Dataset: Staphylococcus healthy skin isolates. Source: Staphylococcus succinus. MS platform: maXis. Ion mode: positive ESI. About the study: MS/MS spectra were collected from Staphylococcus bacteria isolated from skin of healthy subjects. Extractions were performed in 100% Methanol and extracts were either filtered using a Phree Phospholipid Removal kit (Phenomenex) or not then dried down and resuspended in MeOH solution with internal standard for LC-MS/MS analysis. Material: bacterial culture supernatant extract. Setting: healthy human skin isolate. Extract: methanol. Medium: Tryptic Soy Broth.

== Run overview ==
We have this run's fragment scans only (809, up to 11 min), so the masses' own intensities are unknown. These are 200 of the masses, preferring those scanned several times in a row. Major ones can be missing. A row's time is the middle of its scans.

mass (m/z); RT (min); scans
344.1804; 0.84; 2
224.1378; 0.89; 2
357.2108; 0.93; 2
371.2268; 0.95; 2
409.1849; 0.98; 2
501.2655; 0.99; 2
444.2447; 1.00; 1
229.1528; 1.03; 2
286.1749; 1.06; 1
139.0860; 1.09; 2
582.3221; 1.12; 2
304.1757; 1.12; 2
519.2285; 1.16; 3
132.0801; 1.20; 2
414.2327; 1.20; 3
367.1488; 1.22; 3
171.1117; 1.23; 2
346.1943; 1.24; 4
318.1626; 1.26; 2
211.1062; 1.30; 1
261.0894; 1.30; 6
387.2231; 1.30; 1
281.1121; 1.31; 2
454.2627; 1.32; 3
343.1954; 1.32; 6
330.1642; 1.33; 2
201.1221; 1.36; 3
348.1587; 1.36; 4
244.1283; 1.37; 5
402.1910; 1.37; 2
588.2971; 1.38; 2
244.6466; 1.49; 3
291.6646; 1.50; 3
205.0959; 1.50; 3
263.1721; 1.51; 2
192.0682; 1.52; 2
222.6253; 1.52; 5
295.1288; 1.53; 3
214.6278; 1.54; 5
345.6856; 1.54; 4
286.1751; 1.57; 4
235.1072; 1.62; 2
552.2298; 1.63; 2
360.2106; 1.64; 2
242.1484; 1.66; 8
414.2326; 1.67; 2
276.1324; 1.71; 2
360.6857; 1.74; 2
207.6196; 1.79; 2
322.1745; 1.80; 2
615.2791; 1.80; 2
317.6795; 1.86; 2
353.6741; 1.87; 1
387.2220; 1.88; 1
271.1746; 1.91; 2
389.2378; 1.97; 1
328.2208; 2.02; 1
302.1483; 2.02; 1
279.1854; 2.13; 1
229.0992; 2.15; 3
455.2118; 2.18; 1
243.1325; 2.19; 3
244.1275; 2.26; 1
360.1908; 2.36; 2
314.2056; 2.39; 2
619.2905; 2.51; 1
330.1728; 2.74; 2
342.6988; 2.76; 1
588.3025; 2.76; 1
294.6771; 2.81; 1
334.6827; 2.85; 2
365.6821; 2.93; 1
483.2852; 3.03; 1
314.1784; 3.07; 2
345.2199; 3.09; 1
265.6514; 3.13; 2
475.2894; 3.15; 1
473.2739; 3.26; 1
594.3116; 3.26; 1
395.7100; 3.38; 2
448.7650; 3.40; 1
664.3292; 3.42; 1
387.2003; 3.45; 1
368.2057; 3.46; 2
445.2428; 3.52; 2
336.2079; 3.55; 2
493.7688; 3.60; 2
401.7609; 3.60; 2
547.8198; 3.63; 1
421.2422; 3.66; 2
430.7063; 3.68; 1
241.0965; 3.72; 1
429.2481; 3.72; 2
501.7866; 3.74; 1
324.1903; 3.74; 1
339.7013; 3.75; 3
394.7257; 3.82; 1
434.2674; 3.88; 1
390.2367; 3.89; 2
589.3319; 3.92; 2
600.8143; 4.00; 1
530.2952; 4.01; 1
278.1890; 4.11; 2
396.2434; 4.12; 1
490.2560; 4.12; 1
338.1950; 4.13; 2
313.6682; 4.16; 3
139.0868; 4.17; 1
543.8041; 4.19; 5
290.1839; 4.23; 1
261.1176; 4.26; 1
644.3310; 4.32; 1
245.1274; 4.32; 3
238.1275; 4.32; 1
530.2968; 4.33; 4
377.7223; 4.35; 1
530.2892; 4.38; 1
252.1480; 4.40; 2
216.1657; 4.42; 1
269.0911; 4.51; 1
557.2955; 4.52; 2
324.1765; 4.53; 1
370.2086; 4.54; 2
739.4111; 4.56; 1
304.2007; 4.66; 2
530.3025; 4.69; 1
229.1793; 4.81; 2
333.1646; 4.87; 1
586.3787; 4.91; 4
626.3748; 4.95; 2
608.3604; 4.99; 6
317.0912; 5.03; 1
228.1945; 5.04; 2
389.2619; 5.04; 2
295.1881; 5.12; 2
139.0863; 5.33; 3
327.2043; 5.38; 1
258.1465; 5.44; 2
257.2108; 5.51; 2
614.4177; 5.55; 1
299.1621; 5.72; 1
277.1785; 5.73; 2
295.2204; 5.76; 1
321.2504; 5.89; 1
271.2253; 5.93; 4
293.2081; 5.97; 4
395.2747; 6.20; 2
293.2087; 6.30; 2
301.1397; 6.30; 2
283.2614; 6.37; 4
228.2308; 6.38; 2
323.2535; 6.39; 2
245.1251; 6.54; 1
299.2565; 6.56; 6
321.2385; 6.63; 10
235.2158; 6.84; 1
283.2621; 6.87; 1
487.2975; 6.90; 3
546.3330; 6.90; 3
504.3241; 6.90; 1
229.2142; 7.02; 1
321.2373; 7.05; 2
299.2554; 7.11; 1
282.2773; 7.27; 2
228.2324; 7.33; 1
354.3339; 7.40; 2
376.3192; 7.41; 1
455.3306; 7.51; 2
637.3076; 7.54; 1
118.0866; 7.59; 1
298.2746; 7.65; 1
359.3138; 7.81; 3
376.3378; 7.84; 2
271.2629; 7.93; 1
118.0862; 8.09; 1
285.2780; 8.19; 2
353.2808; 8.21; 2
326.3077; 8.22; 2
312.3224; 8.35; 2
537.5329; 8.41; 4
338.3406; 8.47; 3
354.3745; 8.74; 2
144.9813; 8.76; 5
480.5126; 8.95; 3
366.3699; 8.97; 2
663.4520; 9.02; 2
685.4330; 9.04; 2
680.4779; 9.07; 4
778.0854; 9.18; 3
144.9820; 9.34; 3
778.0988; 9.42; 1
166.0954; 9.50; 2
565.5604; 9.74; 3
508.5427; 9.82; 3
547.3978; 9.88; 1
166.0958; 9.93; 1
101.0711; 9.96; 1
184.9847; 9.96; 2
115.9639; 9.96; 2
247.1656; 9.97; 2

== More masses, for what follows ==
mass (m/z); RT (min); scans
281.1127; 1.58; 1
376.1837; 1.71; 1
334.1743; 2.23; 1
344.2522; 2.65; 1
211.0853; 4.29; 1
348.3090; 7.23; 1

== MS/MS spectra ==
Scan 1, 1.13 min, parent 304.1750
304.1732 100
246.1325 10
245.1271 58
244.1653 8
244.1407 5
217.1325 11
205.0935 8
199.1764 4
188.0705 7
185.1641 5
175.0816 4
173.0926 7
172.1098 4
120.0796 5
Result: Tentatively N=C(N)NCCCC1NC(=O)C(Cc2ccccc2)NC1=O or a related isomer (C15H21N5O2, [M+H]+). Confidence 0.66. Class: Carboxylic acids and derivatives. This scan alone may not settle the call.
Assigned peaks: 304.1732: C15H22N5O2+ precursor; 245.1271: C14H17N2O2+ (loss of CH5N3); 217.1325: C13H17N2O+ (loss of C2H5N3O); 188.0705: C11H10NO2+ (loss of C4H12N4); 172.1098: C7H14N3O2+ (loss of C8H8N2); 120.0796: C8H10N+ (loss of C7H12N4O2)

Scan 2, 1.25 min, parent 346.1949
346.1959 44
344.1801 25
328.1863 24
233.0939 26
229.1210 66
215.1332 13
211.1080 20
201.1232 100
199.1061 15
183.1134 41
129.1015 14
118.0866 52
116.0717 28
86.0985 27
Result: Tentatively Glu-Val-Val, CC(C)C(NC(=O)C(NC(=O)C(N)CCC(=O)O)C(C)C)C(=O)O or a related isomer (C15H27N3O6, [M+H]+). Confidence 0.51.
Assigned peaks: 346.1959: C15H28N3O6+ precursor; 328.1863: C15H26N3O5+ (loss of H2O); 233.0939: C12H13N2O3+; 211.1080: C10H15N2O3+ (loss of C5H13NO3); 201.1232: C9H17N2O3+ (loss of C6H11NO3); 199.1061: C9H15N2O3+ (loss of C6H13NO3); 183.1134: C9H15N2O2+ (loss of C6H13NO4); 129.1015: C6H13N2O+; 118.0866: C5H12NO2+; 116.0717: C5H10NO2+
Ranked candidates for C15H27N3O6 [M+H]+: Glu-Val-Val, CC(C)C(NC(=O)C(NC(=O)C(N)CCC(=O)O)C(C)C)C(=O)O, p=0.36; something else, p=0.64

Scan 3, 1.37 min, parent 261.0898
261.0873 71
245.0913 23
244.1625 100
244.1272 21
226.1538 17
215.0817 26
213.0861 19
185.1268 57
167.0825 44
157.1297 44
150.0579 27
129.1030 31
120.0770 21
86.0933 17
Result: Likely formula C10H16N2O4S ([M+H]+, ion C10H17N2O4S+).

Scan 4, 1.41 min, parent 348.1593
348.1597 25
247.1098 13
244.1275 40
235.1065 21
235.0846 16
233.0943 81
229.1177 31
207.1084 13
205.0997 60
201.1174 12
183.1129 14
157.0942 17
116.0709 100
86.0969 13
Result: Likely formula C14H25N3O5S ([M+H]+, ion C14H26N3O5S+). Confidence 0.94. Class: Carboxylic acids and derivatives.
Assigned peaks: 348.1597: C14H26N3O5S+ precursor; 244.1275: C10H18N3O4+ (loss of C4H8OS); 235.1065: C12H15N2O3+; 229.1177: C10H17N2O4+ (loss of C4H9NOS); 205.0997: C8H17N2O2S+ (loss of C6H9NO3); 183.1129: C9H15N2O2+ (loss of C5H11NO3S); 116.0709: C5H10NO2+; 86.0969: C5H12N+
Ranked candidates for C14H25N3O5S [M+H]+: Thr-Met-Pro, CSCCC(NC(=O)C(N)C(C)O)C(=O)N1CCCC1C(=O)O, p=0.43; something else, p=0.57

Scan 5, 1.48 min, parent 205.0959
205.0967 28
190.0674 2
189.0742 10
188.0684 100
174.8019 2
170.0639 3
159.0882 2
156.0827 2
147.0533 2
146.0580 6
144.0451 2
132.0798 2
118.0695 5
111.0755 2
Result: [M+H]+ of Tryptophan (C11H12N2O2); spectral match. NC(Cc1c[nH]c2ccccc12)C(=O)O Could also be O=C(O)CNCc1c[nH]c2ccccc12.
Assigned peaks: 205.0967: C11H13N2O2+ precursor; 188.0684: C11H10NO2+ (loss of NH3); 146.0580: C9H8NO+ (loss of C2H5NO); 132.0798: C9H10N+ (loss of C2H3NO2)

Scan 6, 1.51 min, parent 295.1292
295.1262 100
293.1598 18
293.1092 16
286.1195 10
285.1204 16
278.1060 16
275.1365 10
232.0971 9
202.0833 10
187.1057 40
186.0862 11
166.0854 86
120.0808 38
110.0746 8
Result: Tentatively Glutamylphenylalanine, NC(CCC(=O)NC(Cc1ccccc1)C(=O)O)C(=O)O (C14H18N2O5, [M+H]+). Confidence 0.58. Class: Carboxylic acids and derivatives.
Assigned peaks: 295.1262: C14H19N2O5+ precursor; 232.0971: C13H14NO3+ (loss of CH5NO2); 187.1057: C8H15N2O3+ (loss of C6H4O2); 166.0854: C9H12NO2+ (loss of C5H7NO3); 120.0808: C8H10N+ (loss of C6H9NO5)
Ranked candidates for C14H18N2O5 [M+H]+: Glutamylphenylalanine, NC(CCC(=O)NC(Cc1ccccc1)C(=O)O)C(=O)O, p=0.58; something else, p=0.42

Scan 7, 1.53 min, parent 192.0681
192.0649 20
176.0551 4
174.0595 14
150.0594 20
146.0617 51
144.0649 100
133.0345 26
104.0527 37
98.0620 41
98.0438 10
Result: Neutral formula C7H13NO3S ([M+H]+); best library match N-acetyl-dl-methionine, SMILES CSCCC(N=C(C)O)C(=O)O. The spectrum does not separate it from CCCC(=O)NC(CS)C(=O)O.
Assigned peaks: 174.0595: C7H12NO2S+ (loss of H2O); 150.0594: C5H12NO2S+ (loss of C2H2O); 146.0617: C6H12NOS+ (loss of CH2O2); 144.0649: C6H10NO3+ (loss of CH4S); 104.0527: C4H10NS+ (loss of C3H4O3)

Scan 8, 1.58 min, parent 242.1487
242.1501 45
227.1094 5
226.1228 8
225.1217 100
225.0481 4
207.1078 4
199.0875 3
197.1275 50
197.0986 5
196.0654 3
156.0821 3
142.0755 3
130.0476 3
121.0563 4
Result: Likely formula C11H19N3O3 ([M+H]+, ion C11H20N3O3+). This scan alone may not settle the call. Confidence 0.74.
Assigned peaks: 242.1501: C11H20N3O3+ precursor; 225.1217: C11H17N2O3+ (loss of NH3); 197.1275: C10H17N2O2+ (loss of CH3NO)

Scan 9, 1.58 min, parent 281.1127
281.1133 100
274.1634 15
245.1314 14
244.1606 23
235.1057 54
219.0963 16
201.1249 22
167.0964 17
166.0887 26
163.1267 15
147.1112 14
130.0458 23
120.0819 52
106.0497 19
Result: Tentatively Asp-Phe, NC(CC(=O)O)C(=O)NC(Cc1ccccc1)C(=O)O or a related isomer (C13H16N2O5, [M+H]+).

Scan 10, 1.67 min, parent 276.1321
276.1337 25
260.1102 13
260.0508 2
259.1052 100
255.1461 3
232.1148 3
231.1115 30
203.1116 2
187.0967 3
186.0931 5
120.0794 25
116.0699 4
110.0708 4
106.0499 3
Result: Tentatively Cyclo(S-Phe-S-Gln), NC(=O)CCC1NC(=O)C(Cc2ccccc2)NC1=O or a related isomer (C14H17N3O3, [M+H]+). Confidence 0.63.
Assigned peaks: 276.1337: C14H18N3O3+ precursor; 259.1052: C14H15N2O3+ (loss of NH3); 231.1115: C13H15N2O2+ (loss of CH3NO); 186.0931: C12H12NO+ (loss of C2H6N2O2); 120.0794: C8H10N+ (loss of C6H8N2O3); 116.0699: C5H10NO2+ (loss of C9H8N2O)

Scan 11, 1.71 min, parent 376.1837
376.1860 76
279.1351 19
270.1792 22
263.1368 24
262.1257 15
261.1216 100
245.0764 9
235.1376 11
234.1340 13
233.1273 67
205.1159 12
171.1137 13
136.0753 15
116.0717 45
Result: Tentatively Pro-Tyr-Pro, O=C(NC(Cc1ccc(O)cc1)C(=O)N1CCCC1C(=O)O)C1CCCN1 or a related isomer (C19H25N3O5, [M+H]+). Confidence 0.70.
Assigned peaks: 376.1860: C19H26N3O5+ precursor; 279.1351: C14H19N2O4+ (loss of C5H7NO); 263.1368: C14H19N2O3+ (loss of C5H7NO2); 261.1216: C14H17N2O3+ (loss of C5H9NO2); 234.1340: C10H20NO5+ (loss of C9H6N2); 233.1273: C13H17N2O2+ (loss of C6H9NO3); 205.1159: C8H17N2O4+ (loss of C11H9NO); 171.1137: C8H15N2O2+; 136.0753: C8H10NO+; 116.0717: C5H10NO2+

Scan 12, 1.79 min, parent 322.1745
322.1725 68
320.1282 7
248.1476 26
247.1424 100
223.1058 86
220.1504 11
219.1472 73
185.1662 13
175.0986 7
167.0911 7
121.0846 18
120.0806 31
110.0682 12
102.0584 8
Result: Likely Val-Phe-Gly, CC(C)C(N)C(=O)NC(Cc1ccccc1)C(=O)NCC(=O)O or a close isomer (C16H23N3O4, [M+H]+). Confidence 0.73.
Assigned peaks: 322.1725: C16H24N3O4+ precursor; 247.1424: C14H19N2O2+ (loss of C2H5NO2); 223.1058: C11H15N2O3+ (loss of C5H9NO); 219.1472: C13H19N2O+ (loss of C3H5NO3); 185.1662: C10H21N2O+ (loss of C6H3NO3); 121.0846: C5H13O3+; 120.0806: C8H10N+

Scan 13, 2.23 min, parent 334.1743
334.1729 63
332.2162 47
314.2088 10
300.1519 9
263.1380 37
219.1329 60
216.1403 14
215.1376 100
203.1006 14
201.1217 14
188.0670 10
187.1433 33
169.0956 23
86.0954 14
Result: Tentatively Ala-Pro-Phe, CC(N)C(=O)N1CCCC1C(=O)NC(Cc1ccccc1)C(=O)O or a related isomer (C17H23N3O4, [M+H]+). Confidence 0.67.
Assigned peaks: 334.1729: C17H24N3O4+ precursor; 263.1380: C14H19N2O3+ (loss of C3H5NO); 219.1329: C9H19N2O4+ (loss of C8H5N); 215.1376: C10H19N2O3+ (loss of C7H5NO); 203.1006: C8H15N2O4+ (loss of C9H9N); 201.1217: C9H17N2O3+ (loss of C8H7NO); 188.0670: C6H10N3O4+ (loss of C11H14); 187.1433: C9H19N2O2+ (loss of C8H5NO2); 169.0956: C8H13N2O2+ (loss of C9H11NO2); 86.0954: C5H12N+

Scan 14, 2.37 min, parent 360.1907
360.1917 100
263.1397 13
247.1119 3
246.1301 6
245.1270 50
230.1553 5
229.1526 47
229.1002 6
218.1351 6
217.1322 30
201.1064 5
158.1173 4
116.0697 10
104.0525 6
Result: Likely Pro-Phe-Pro, O=C(NC(Cc1ccccc1)C(=O)N1CCCC1C(=O)O)C1CCCN1 or a close isomer (C19H25N3O4, [M+H]+). Confidence 0.72.
Assigned peaks: 360.1917: C19H26N3O4+ precursor; 263.1397: C14H19N2O3+ (loss of C5H7NO); 247.1119: C18H15O+; 245.1270: C14H17N2O2+ (loss of C5H9NO2); 229.1526: C11H21N2O3+ (loss of C8H5NO); 229.1002: C18H13+; 217.1322: C13H17N2O+ (loss of C6H9NO3); 158.1173: C8H16NO2+; 116.0697: C5H10NO2+

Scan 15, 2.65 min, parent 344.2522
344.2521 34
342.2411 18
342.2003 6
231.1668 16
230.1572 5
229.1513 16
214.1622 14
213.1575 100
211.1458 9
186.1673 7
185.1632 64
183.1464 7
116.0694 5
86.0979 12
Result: Tentatively Ile-Val-Leu, CCC(C)C(N)C(=O)NC(C(=O)NC(CC(C)C)C(=O)O)C(C)C or a related isomer (C17H33N3O4, [M+H]+). Confidence 0.50.
Assigned peaks: 344.2521: C17H34N3O4+ precursor; 213.1575: C11H21N2O2+ (loss of C6H13NO2); 185.1632: C10H21N2O+ (loss of C7H13NO3); 116.0694: C5H10NO2+; 86.0979: C5H12N+

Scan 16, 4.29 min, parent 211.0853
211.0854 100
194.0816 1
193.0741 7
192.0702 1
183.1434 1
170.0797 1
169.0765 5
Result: [M+H]+ of C13H10N2O, probably 1-acetyl beta carboline, CC(=O)c1nccc2c1[nH]c1ccccc12. Confidence 0.71.
Assigned peaks: 211.0854: C13H11N2O+ precursor; 193.0741: C13H9N2+ (loss of H2O); 169.0765: C11H9N2+ (loss of C2H2O)
Ranked candidates for C13H10N2O [M+H]+: 1-acetyl beta carboline, CC(=O)c1nccc2c1[nH]c1ccccc12, p=0.71; 1-(3H-benzo[e]benzimidazol-2-yl)ethanone, CC(=O)c1nc2c(ccc3ccccc32)[nH]1, p=0.05; something else, p=0.24

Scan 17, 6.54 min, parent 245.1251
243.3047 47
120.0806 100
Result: Tentatively cyclo(L-Phe-D-Pro), O=C1NC(Cc2ccccc2)C(=O)N2CCCC12 or a related isomer (C14H16N2O2, [M+H]+). This scan alone may not settle the call. Confidence 0.56.
Assigned peaks: 120.0806: C8H10N+ (loss of C6H7NO2)

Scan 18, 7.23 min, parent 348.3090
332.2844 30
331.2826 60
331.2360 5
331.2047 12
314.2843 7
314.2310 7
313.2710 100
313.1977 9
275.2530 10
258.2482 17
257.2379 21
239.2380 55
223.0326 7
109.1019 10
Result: A weak lead: MG 16:0, C19H38O4, [M+NH4]+. This scan alone may not settle the call. Confidence 0.60.
Assigned peaks: 331.2826: C19H39O4+ (loss of NH3); 313.2710: C19H37O3+ (loss of H2O + NH3); 239.2380: C16H31O+; 109.1019: C8H13+

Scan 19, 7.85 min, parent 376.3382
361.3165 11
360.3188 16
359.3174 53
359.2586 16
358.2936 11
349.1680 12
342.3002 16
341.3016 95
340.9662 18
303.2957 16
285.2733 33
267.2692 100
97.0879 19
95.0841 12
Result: A weak lead: MG 18:0, C21H42O4, [M+NH4]+. Confidence 0.62.
Assigned peaks: 359.3174: C21H43O4+ (loss of NH3); 342.3002: C20H40NO3+; 341.3016: C21H41O3+ (loss of H2O + NH3); 267.2692: C18H35O+; 95.0841: C7H11+

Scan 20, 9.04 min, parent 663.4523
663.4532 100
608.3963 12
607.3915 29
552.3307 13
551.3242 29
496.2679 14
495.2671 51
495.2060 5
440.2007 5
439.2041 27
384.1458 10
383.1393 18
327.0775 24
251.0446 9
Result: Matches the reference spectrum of Tris(2,4-di-tert-butylphenyl)phosphate. Formula C42H63O4P, ion [M+H]+, structure CC(C)(C)c1ccc(OP(=O)(Oc2ccc(C(C)(C)C)cc2C(C)(C)C)Oc2ccc(C(C)(C)C)cc2C(C)(C)C)c(C(C)(C)C)c1.
Assigned peaks: 663.4532: C42H64O4P+ precursor; 607.3915: C38H56O4P+ (loss of C4H8); 551.3242: C34H48O4P+ (loss of C8H16); 495.2671: C30H40O4P+ (loss of C12H24); 439.2041: C26H32O4P+; 383.1393: C22H24O4P+

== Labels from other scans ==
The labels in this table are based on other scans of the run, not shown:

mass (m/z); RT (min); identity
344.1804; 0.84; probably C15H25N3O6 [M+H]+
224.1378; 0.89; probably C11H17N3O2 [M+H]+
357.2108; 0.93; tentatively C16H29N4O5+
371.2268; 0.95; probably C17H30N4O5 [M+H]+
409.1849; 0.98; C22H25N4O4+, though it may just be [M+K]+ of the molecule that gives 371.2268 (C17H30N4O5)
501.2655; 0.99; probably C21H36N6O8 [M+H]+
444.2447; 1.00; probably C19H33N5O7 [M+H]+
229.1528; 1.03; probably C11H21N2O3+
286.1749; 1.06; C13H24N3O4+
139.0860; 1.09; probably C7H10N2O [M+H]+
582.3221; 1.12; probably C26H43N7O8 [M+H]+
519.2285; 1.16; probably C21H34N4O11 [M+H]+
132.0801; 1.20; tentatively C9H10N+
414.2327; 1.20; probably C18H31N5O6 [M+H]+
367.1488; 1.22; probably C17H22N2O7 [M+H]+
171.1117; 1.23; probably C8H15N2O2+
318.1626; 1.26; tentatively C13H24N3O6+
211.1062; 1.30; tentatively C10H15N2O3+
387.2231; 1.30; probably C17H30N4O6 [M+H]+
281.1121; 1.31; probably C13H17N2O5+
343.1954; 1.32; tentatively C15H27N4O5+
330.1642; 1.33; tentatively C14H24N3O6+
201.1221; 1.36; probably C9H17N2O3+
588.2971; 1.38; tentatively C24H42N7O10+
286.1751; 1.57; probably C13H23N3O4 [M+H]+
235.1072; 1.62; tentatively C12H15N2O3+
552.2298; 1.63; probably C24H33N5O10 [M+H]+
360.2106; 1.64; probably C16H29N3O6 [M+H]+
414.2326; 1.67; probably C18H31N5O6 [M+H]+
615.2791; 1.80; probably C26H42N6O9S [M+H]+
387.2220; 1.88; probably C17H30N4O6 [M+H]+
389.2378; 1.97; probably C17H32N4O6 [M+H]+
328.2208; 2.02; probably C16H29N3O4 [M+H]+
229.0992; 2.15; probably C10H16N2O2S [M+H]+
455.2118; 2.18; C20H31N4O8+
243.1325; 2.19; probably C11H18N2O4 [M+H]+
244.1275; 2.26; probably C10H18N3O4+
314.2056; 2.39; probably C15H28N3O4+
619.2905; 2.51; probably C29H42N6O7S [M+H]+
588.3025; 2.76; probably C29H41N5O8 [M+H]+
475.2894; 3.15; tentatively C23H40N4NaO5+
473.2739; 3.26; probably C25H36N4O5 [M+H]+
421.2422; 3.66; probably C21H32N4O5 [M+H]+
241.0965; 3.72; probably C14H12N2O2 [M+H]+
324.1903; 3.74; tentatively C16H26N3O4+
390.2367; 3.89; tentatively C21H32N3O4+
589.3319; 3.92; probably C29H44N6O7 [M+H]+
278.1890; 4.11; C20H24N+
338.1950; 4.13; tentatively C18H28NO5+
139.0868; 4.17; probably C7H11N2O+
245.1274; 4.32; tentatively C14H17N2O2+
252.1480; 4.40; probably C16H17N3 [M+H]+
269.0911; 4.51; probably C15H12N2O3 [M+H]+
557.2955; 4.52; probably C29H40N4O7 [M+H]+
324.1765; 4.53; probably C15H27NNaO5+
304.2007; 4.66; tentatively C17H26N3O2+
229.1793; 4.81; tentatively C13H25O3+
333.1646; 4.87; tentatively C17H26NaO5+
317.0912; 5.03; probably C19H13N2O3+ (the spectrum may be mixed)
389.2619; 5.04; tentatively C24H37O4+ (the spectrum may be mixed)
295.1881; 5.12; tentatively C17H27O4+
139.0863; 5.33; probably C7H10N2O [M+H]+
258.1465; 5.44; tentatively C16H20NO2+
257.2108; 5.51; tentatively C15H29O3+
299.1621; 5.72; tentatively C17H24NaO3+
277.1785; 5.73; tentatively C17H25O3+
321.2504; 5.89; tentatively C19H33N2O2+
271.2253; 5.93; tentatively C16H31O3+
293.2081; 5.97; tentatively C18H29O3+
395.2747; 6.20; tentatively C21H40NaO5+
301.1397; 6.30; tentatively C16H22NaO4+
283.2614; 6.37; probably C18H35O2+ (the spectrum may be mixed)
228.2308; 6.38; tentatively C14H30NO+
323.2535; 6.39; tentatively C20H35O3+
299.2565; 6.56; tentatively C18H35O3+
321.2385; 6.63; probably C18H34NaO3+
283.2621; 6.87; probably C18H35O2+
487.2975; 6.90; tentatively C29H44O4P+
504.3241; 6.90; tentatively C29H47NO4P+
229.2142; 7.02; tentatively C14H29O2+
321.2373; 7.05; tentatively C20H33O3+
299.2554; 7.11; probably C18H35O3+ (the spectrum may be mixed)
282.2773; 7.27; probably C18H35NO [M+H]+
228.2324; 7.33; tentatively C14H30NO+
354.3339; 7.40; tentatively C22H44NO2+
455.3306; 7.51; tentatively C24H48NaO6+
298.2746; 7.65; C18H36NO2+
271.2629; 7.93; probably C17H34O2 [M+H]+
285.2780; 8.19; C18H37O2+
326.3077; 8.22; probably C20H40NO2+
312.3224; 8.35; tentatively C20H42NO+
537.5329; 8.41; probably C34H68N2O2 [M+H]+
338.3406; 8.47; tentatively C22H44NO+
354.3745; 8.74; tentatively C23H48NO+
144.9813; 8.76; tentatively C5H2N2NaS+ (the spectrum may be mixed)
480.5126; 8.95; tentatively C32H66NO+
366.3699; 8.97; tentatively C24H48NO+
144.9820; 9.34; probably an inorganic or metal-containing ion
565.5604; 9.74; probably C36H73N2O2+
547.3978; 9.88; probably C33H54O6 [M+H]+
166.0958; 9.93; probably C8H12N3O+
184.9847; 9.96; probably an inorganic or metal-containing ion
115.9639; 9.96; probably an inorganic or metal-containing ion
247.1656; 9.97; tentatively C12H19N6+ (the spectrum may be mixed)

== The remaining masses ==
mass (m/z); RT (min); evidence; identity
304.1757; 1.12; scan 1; tentatively N=C(N)NCCCC1NC(=O)C(Cc2ccccc2)NC1=O or an isomer, C15H21N5O2 [M+H]+
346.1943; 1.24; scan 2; tentatively Glu-Val-Val or an isomer, C15H27N3O6 [M+H]+
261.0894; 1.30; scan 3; probably C10H16N2O4S [M+H]+
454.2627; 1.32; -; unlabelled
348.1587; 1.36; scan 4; probably C14H25N3O5S [M+H]+
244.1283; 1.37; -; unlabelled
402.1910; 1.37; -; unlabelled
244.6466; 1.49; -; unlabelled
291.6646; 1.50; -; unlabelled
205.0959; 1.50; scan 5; putatively Tryptophan or an isomer, C11H12N2O2 [M+H]+
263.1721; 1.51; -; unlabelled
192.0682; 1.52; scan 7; putatively N-acetyl-dl-methionine or an isomer, C7H13NO3S [M+H]+
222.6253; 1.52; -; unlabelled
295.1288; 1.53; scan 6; tentatively Glutamylphenylalanine, C14H18N2O5 [M+H]+
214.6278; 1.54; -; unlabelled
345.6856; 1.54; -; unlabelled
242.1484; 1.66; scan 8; probably C11H19N3O3 [M+H]+
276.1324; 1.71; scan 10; tentatively Cyclo(S-Phe-S-Gln) or an isomer, C14H17N3O3 [M+H]+
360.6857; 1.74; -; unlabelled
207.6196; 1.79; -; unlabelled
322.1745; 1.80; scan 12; likely Val-Phe-Gly or an isomer, C16H23N3O4 [M+H]+
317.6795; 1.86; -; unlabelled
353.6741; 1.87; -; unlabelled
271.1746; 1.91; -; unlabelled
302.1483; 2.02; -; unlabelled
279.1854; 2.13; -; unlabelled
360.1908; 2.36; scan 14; likely Pro-Phe-Pro or an isomer, C19H25N3O4 [M+H]+
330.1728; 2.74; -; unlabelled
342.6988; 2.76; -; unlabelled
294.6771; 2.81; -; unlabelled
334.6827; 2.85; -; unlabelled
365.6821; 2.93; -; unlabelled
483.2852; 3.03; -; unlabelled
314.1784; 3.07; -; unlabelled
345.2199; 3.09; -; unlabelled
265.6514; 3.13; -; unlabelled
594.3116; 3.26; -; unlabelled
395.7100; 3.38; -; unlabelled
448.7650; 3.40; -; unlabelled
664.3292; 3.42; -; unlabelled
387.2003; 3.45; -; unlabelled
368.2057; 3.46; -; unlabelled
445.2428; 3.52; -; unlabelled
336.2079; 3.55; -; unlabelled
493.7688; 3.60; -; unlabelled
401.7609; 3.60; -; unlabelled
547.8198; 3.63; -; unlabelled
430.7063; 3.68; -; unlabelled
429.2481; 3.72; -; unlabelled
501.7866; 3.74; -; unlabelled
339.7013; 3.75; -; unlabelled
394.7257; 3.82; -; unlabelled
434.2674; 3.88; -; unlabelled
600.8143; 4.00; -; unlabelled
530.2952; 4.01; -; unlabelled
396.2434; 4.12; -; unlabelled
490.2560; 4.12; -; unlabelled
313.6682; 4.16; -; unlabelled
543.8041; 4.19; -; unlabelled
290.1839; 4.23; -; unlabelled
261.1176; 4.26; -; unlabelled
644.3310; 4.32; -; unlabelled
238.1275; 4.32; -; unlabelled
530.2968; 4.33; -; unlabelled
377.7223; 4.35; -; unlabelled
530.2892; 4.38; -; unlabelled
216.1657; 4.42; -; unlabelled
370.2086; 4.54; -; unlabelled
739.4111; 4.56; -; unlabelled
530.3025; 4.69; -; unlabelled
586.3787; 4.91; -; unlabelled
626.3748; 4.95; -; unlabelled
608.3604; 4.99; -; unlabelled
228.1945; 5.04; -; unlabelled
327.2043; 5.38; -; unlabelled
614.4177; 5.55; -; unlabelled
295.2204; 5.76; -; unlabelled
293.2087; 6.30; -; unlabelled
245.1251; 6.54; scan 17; tentatively cyclo(L-Phe-D-Pro) or an isomer, C14H16N2O2 [M+H]+
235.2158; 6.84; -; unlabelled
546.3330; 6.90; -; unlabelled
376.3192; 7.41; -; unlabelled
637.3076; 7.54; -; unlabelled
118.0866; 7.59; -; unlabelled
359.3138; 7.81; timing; probably [M+H]+ of the molecule that gives 376.3378 (tentatively MG 18:0)
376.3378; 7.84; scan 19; tentatively MG 18:0, C21H42O4 [M+NH4]+
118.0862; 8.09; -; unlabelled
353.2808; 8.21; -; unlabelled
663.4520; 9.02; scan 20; putatively Tris(2,4-di-tert-butylphenyl)phosphate, C42H63O4P [M+H]+, usually a lab contaminant
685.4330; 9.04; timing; probably [M+Na]+ of the molecule that gives 663.4520 (putatively Tris(2,4-di-tert-butylphenyl)phosphate), usually a lab contaminant
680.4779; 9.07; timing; probably [M+NH4]+ of the molecule that gives 663.4520 (putatively Tris(2,4-di-tert-butylphenyl)phosphate), usually a lab contaminant
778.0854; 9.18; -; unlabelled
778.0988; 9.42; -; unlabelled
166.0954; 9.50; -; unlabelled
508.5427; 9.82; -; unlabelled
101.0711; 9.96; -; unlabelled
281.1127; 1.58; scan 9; tentatively Asp-Phe or an isomer, C13H16N2O5 [M+H]+
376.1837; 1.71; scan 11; tentatively Pro-Tyr-Pro or an isomer, C19H25N3O5 [M+H]+
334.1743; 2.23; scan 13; tentatively Ala-Pro-Phe or an isomer, C17H23N3O4 [M+H]+
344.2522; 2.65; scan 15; tentatively Ile-Val-Leu or an isomer, C17H33N3O4 [M+H]+
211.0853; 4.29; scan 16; likely 1-acetyl beta carboline, C13H10N2O [M+H]+
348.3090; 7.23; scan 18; tentatively MG 16:0, C19H38O4 [M+NH4]+

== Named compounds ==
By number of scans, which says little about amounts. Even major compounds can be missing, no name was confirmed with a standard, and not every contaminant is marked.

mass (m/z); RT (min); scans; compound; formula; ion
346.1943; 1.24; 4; tentatively Glu-Val-Val or an isomer; C15H27N3O6; [M+H]+
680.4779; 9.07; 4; putatively Tris(2,4-di-tert-butylphenyl)phosphate, usually a lab contaminant; C42H63O4P; probably [M+NH4]+
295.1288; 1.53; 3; tentatively Glutamylphenylalanine; C14H18N2O5; [M+H]+
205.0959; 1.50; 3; putatively Tryptophan or an isomer; C11H12N2O2; [M+H]+
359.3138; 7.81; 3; tentatively MG 18:0; C21H42O4; probably [M+H]+
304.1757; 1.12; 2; tentatively N=C(N)NCCCC1NC(=O)C(Cc2ccccc2)NC1=O or an isomer; C15H21N5O2; [M+H]+
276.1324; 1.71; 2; tentatively Cyclo(S-Phe-S-Gln) or an isomer; C14H17N3O3; [M+H]+
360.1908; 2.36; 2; likely Pro-Phe-Pro or an isomer; C19H25N3O4; [M+H]+
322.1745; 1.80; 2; likely Val-Phe-Gly or an isomer; C16H23N3O4; [M+H]+
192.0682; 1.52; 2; putatively N-acetyl-dl-methionine or an isomer; C7H13NO3S; [M+H]+
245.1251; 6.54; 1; tentatively cyclo(L-Phe-D-Pro) or an isomer; C14H16N2O2; [M+H]+
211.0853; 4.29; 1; likely 1-acetyl beta carboline; C13H10N2O; [M+H]+
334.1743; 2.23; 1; tentatively Ala-Pro-Phe or an isomer; C17H23N3O4; [M+H]+
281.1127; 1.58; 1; tentatively Asp-Phe or an isomer; C13H16N2O5; [M+H]+
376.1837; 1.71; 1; tentatively Pro-Tyr-Pro or an isomer; C19H25N3O5; [M+H]+
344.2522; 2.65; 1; tentatively Ile-Val-Leu or an isomer; C17H33N3O4; [M+H]+
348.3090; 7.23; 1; tentatively MG 16:0; C19H38O4; [M+NH4]+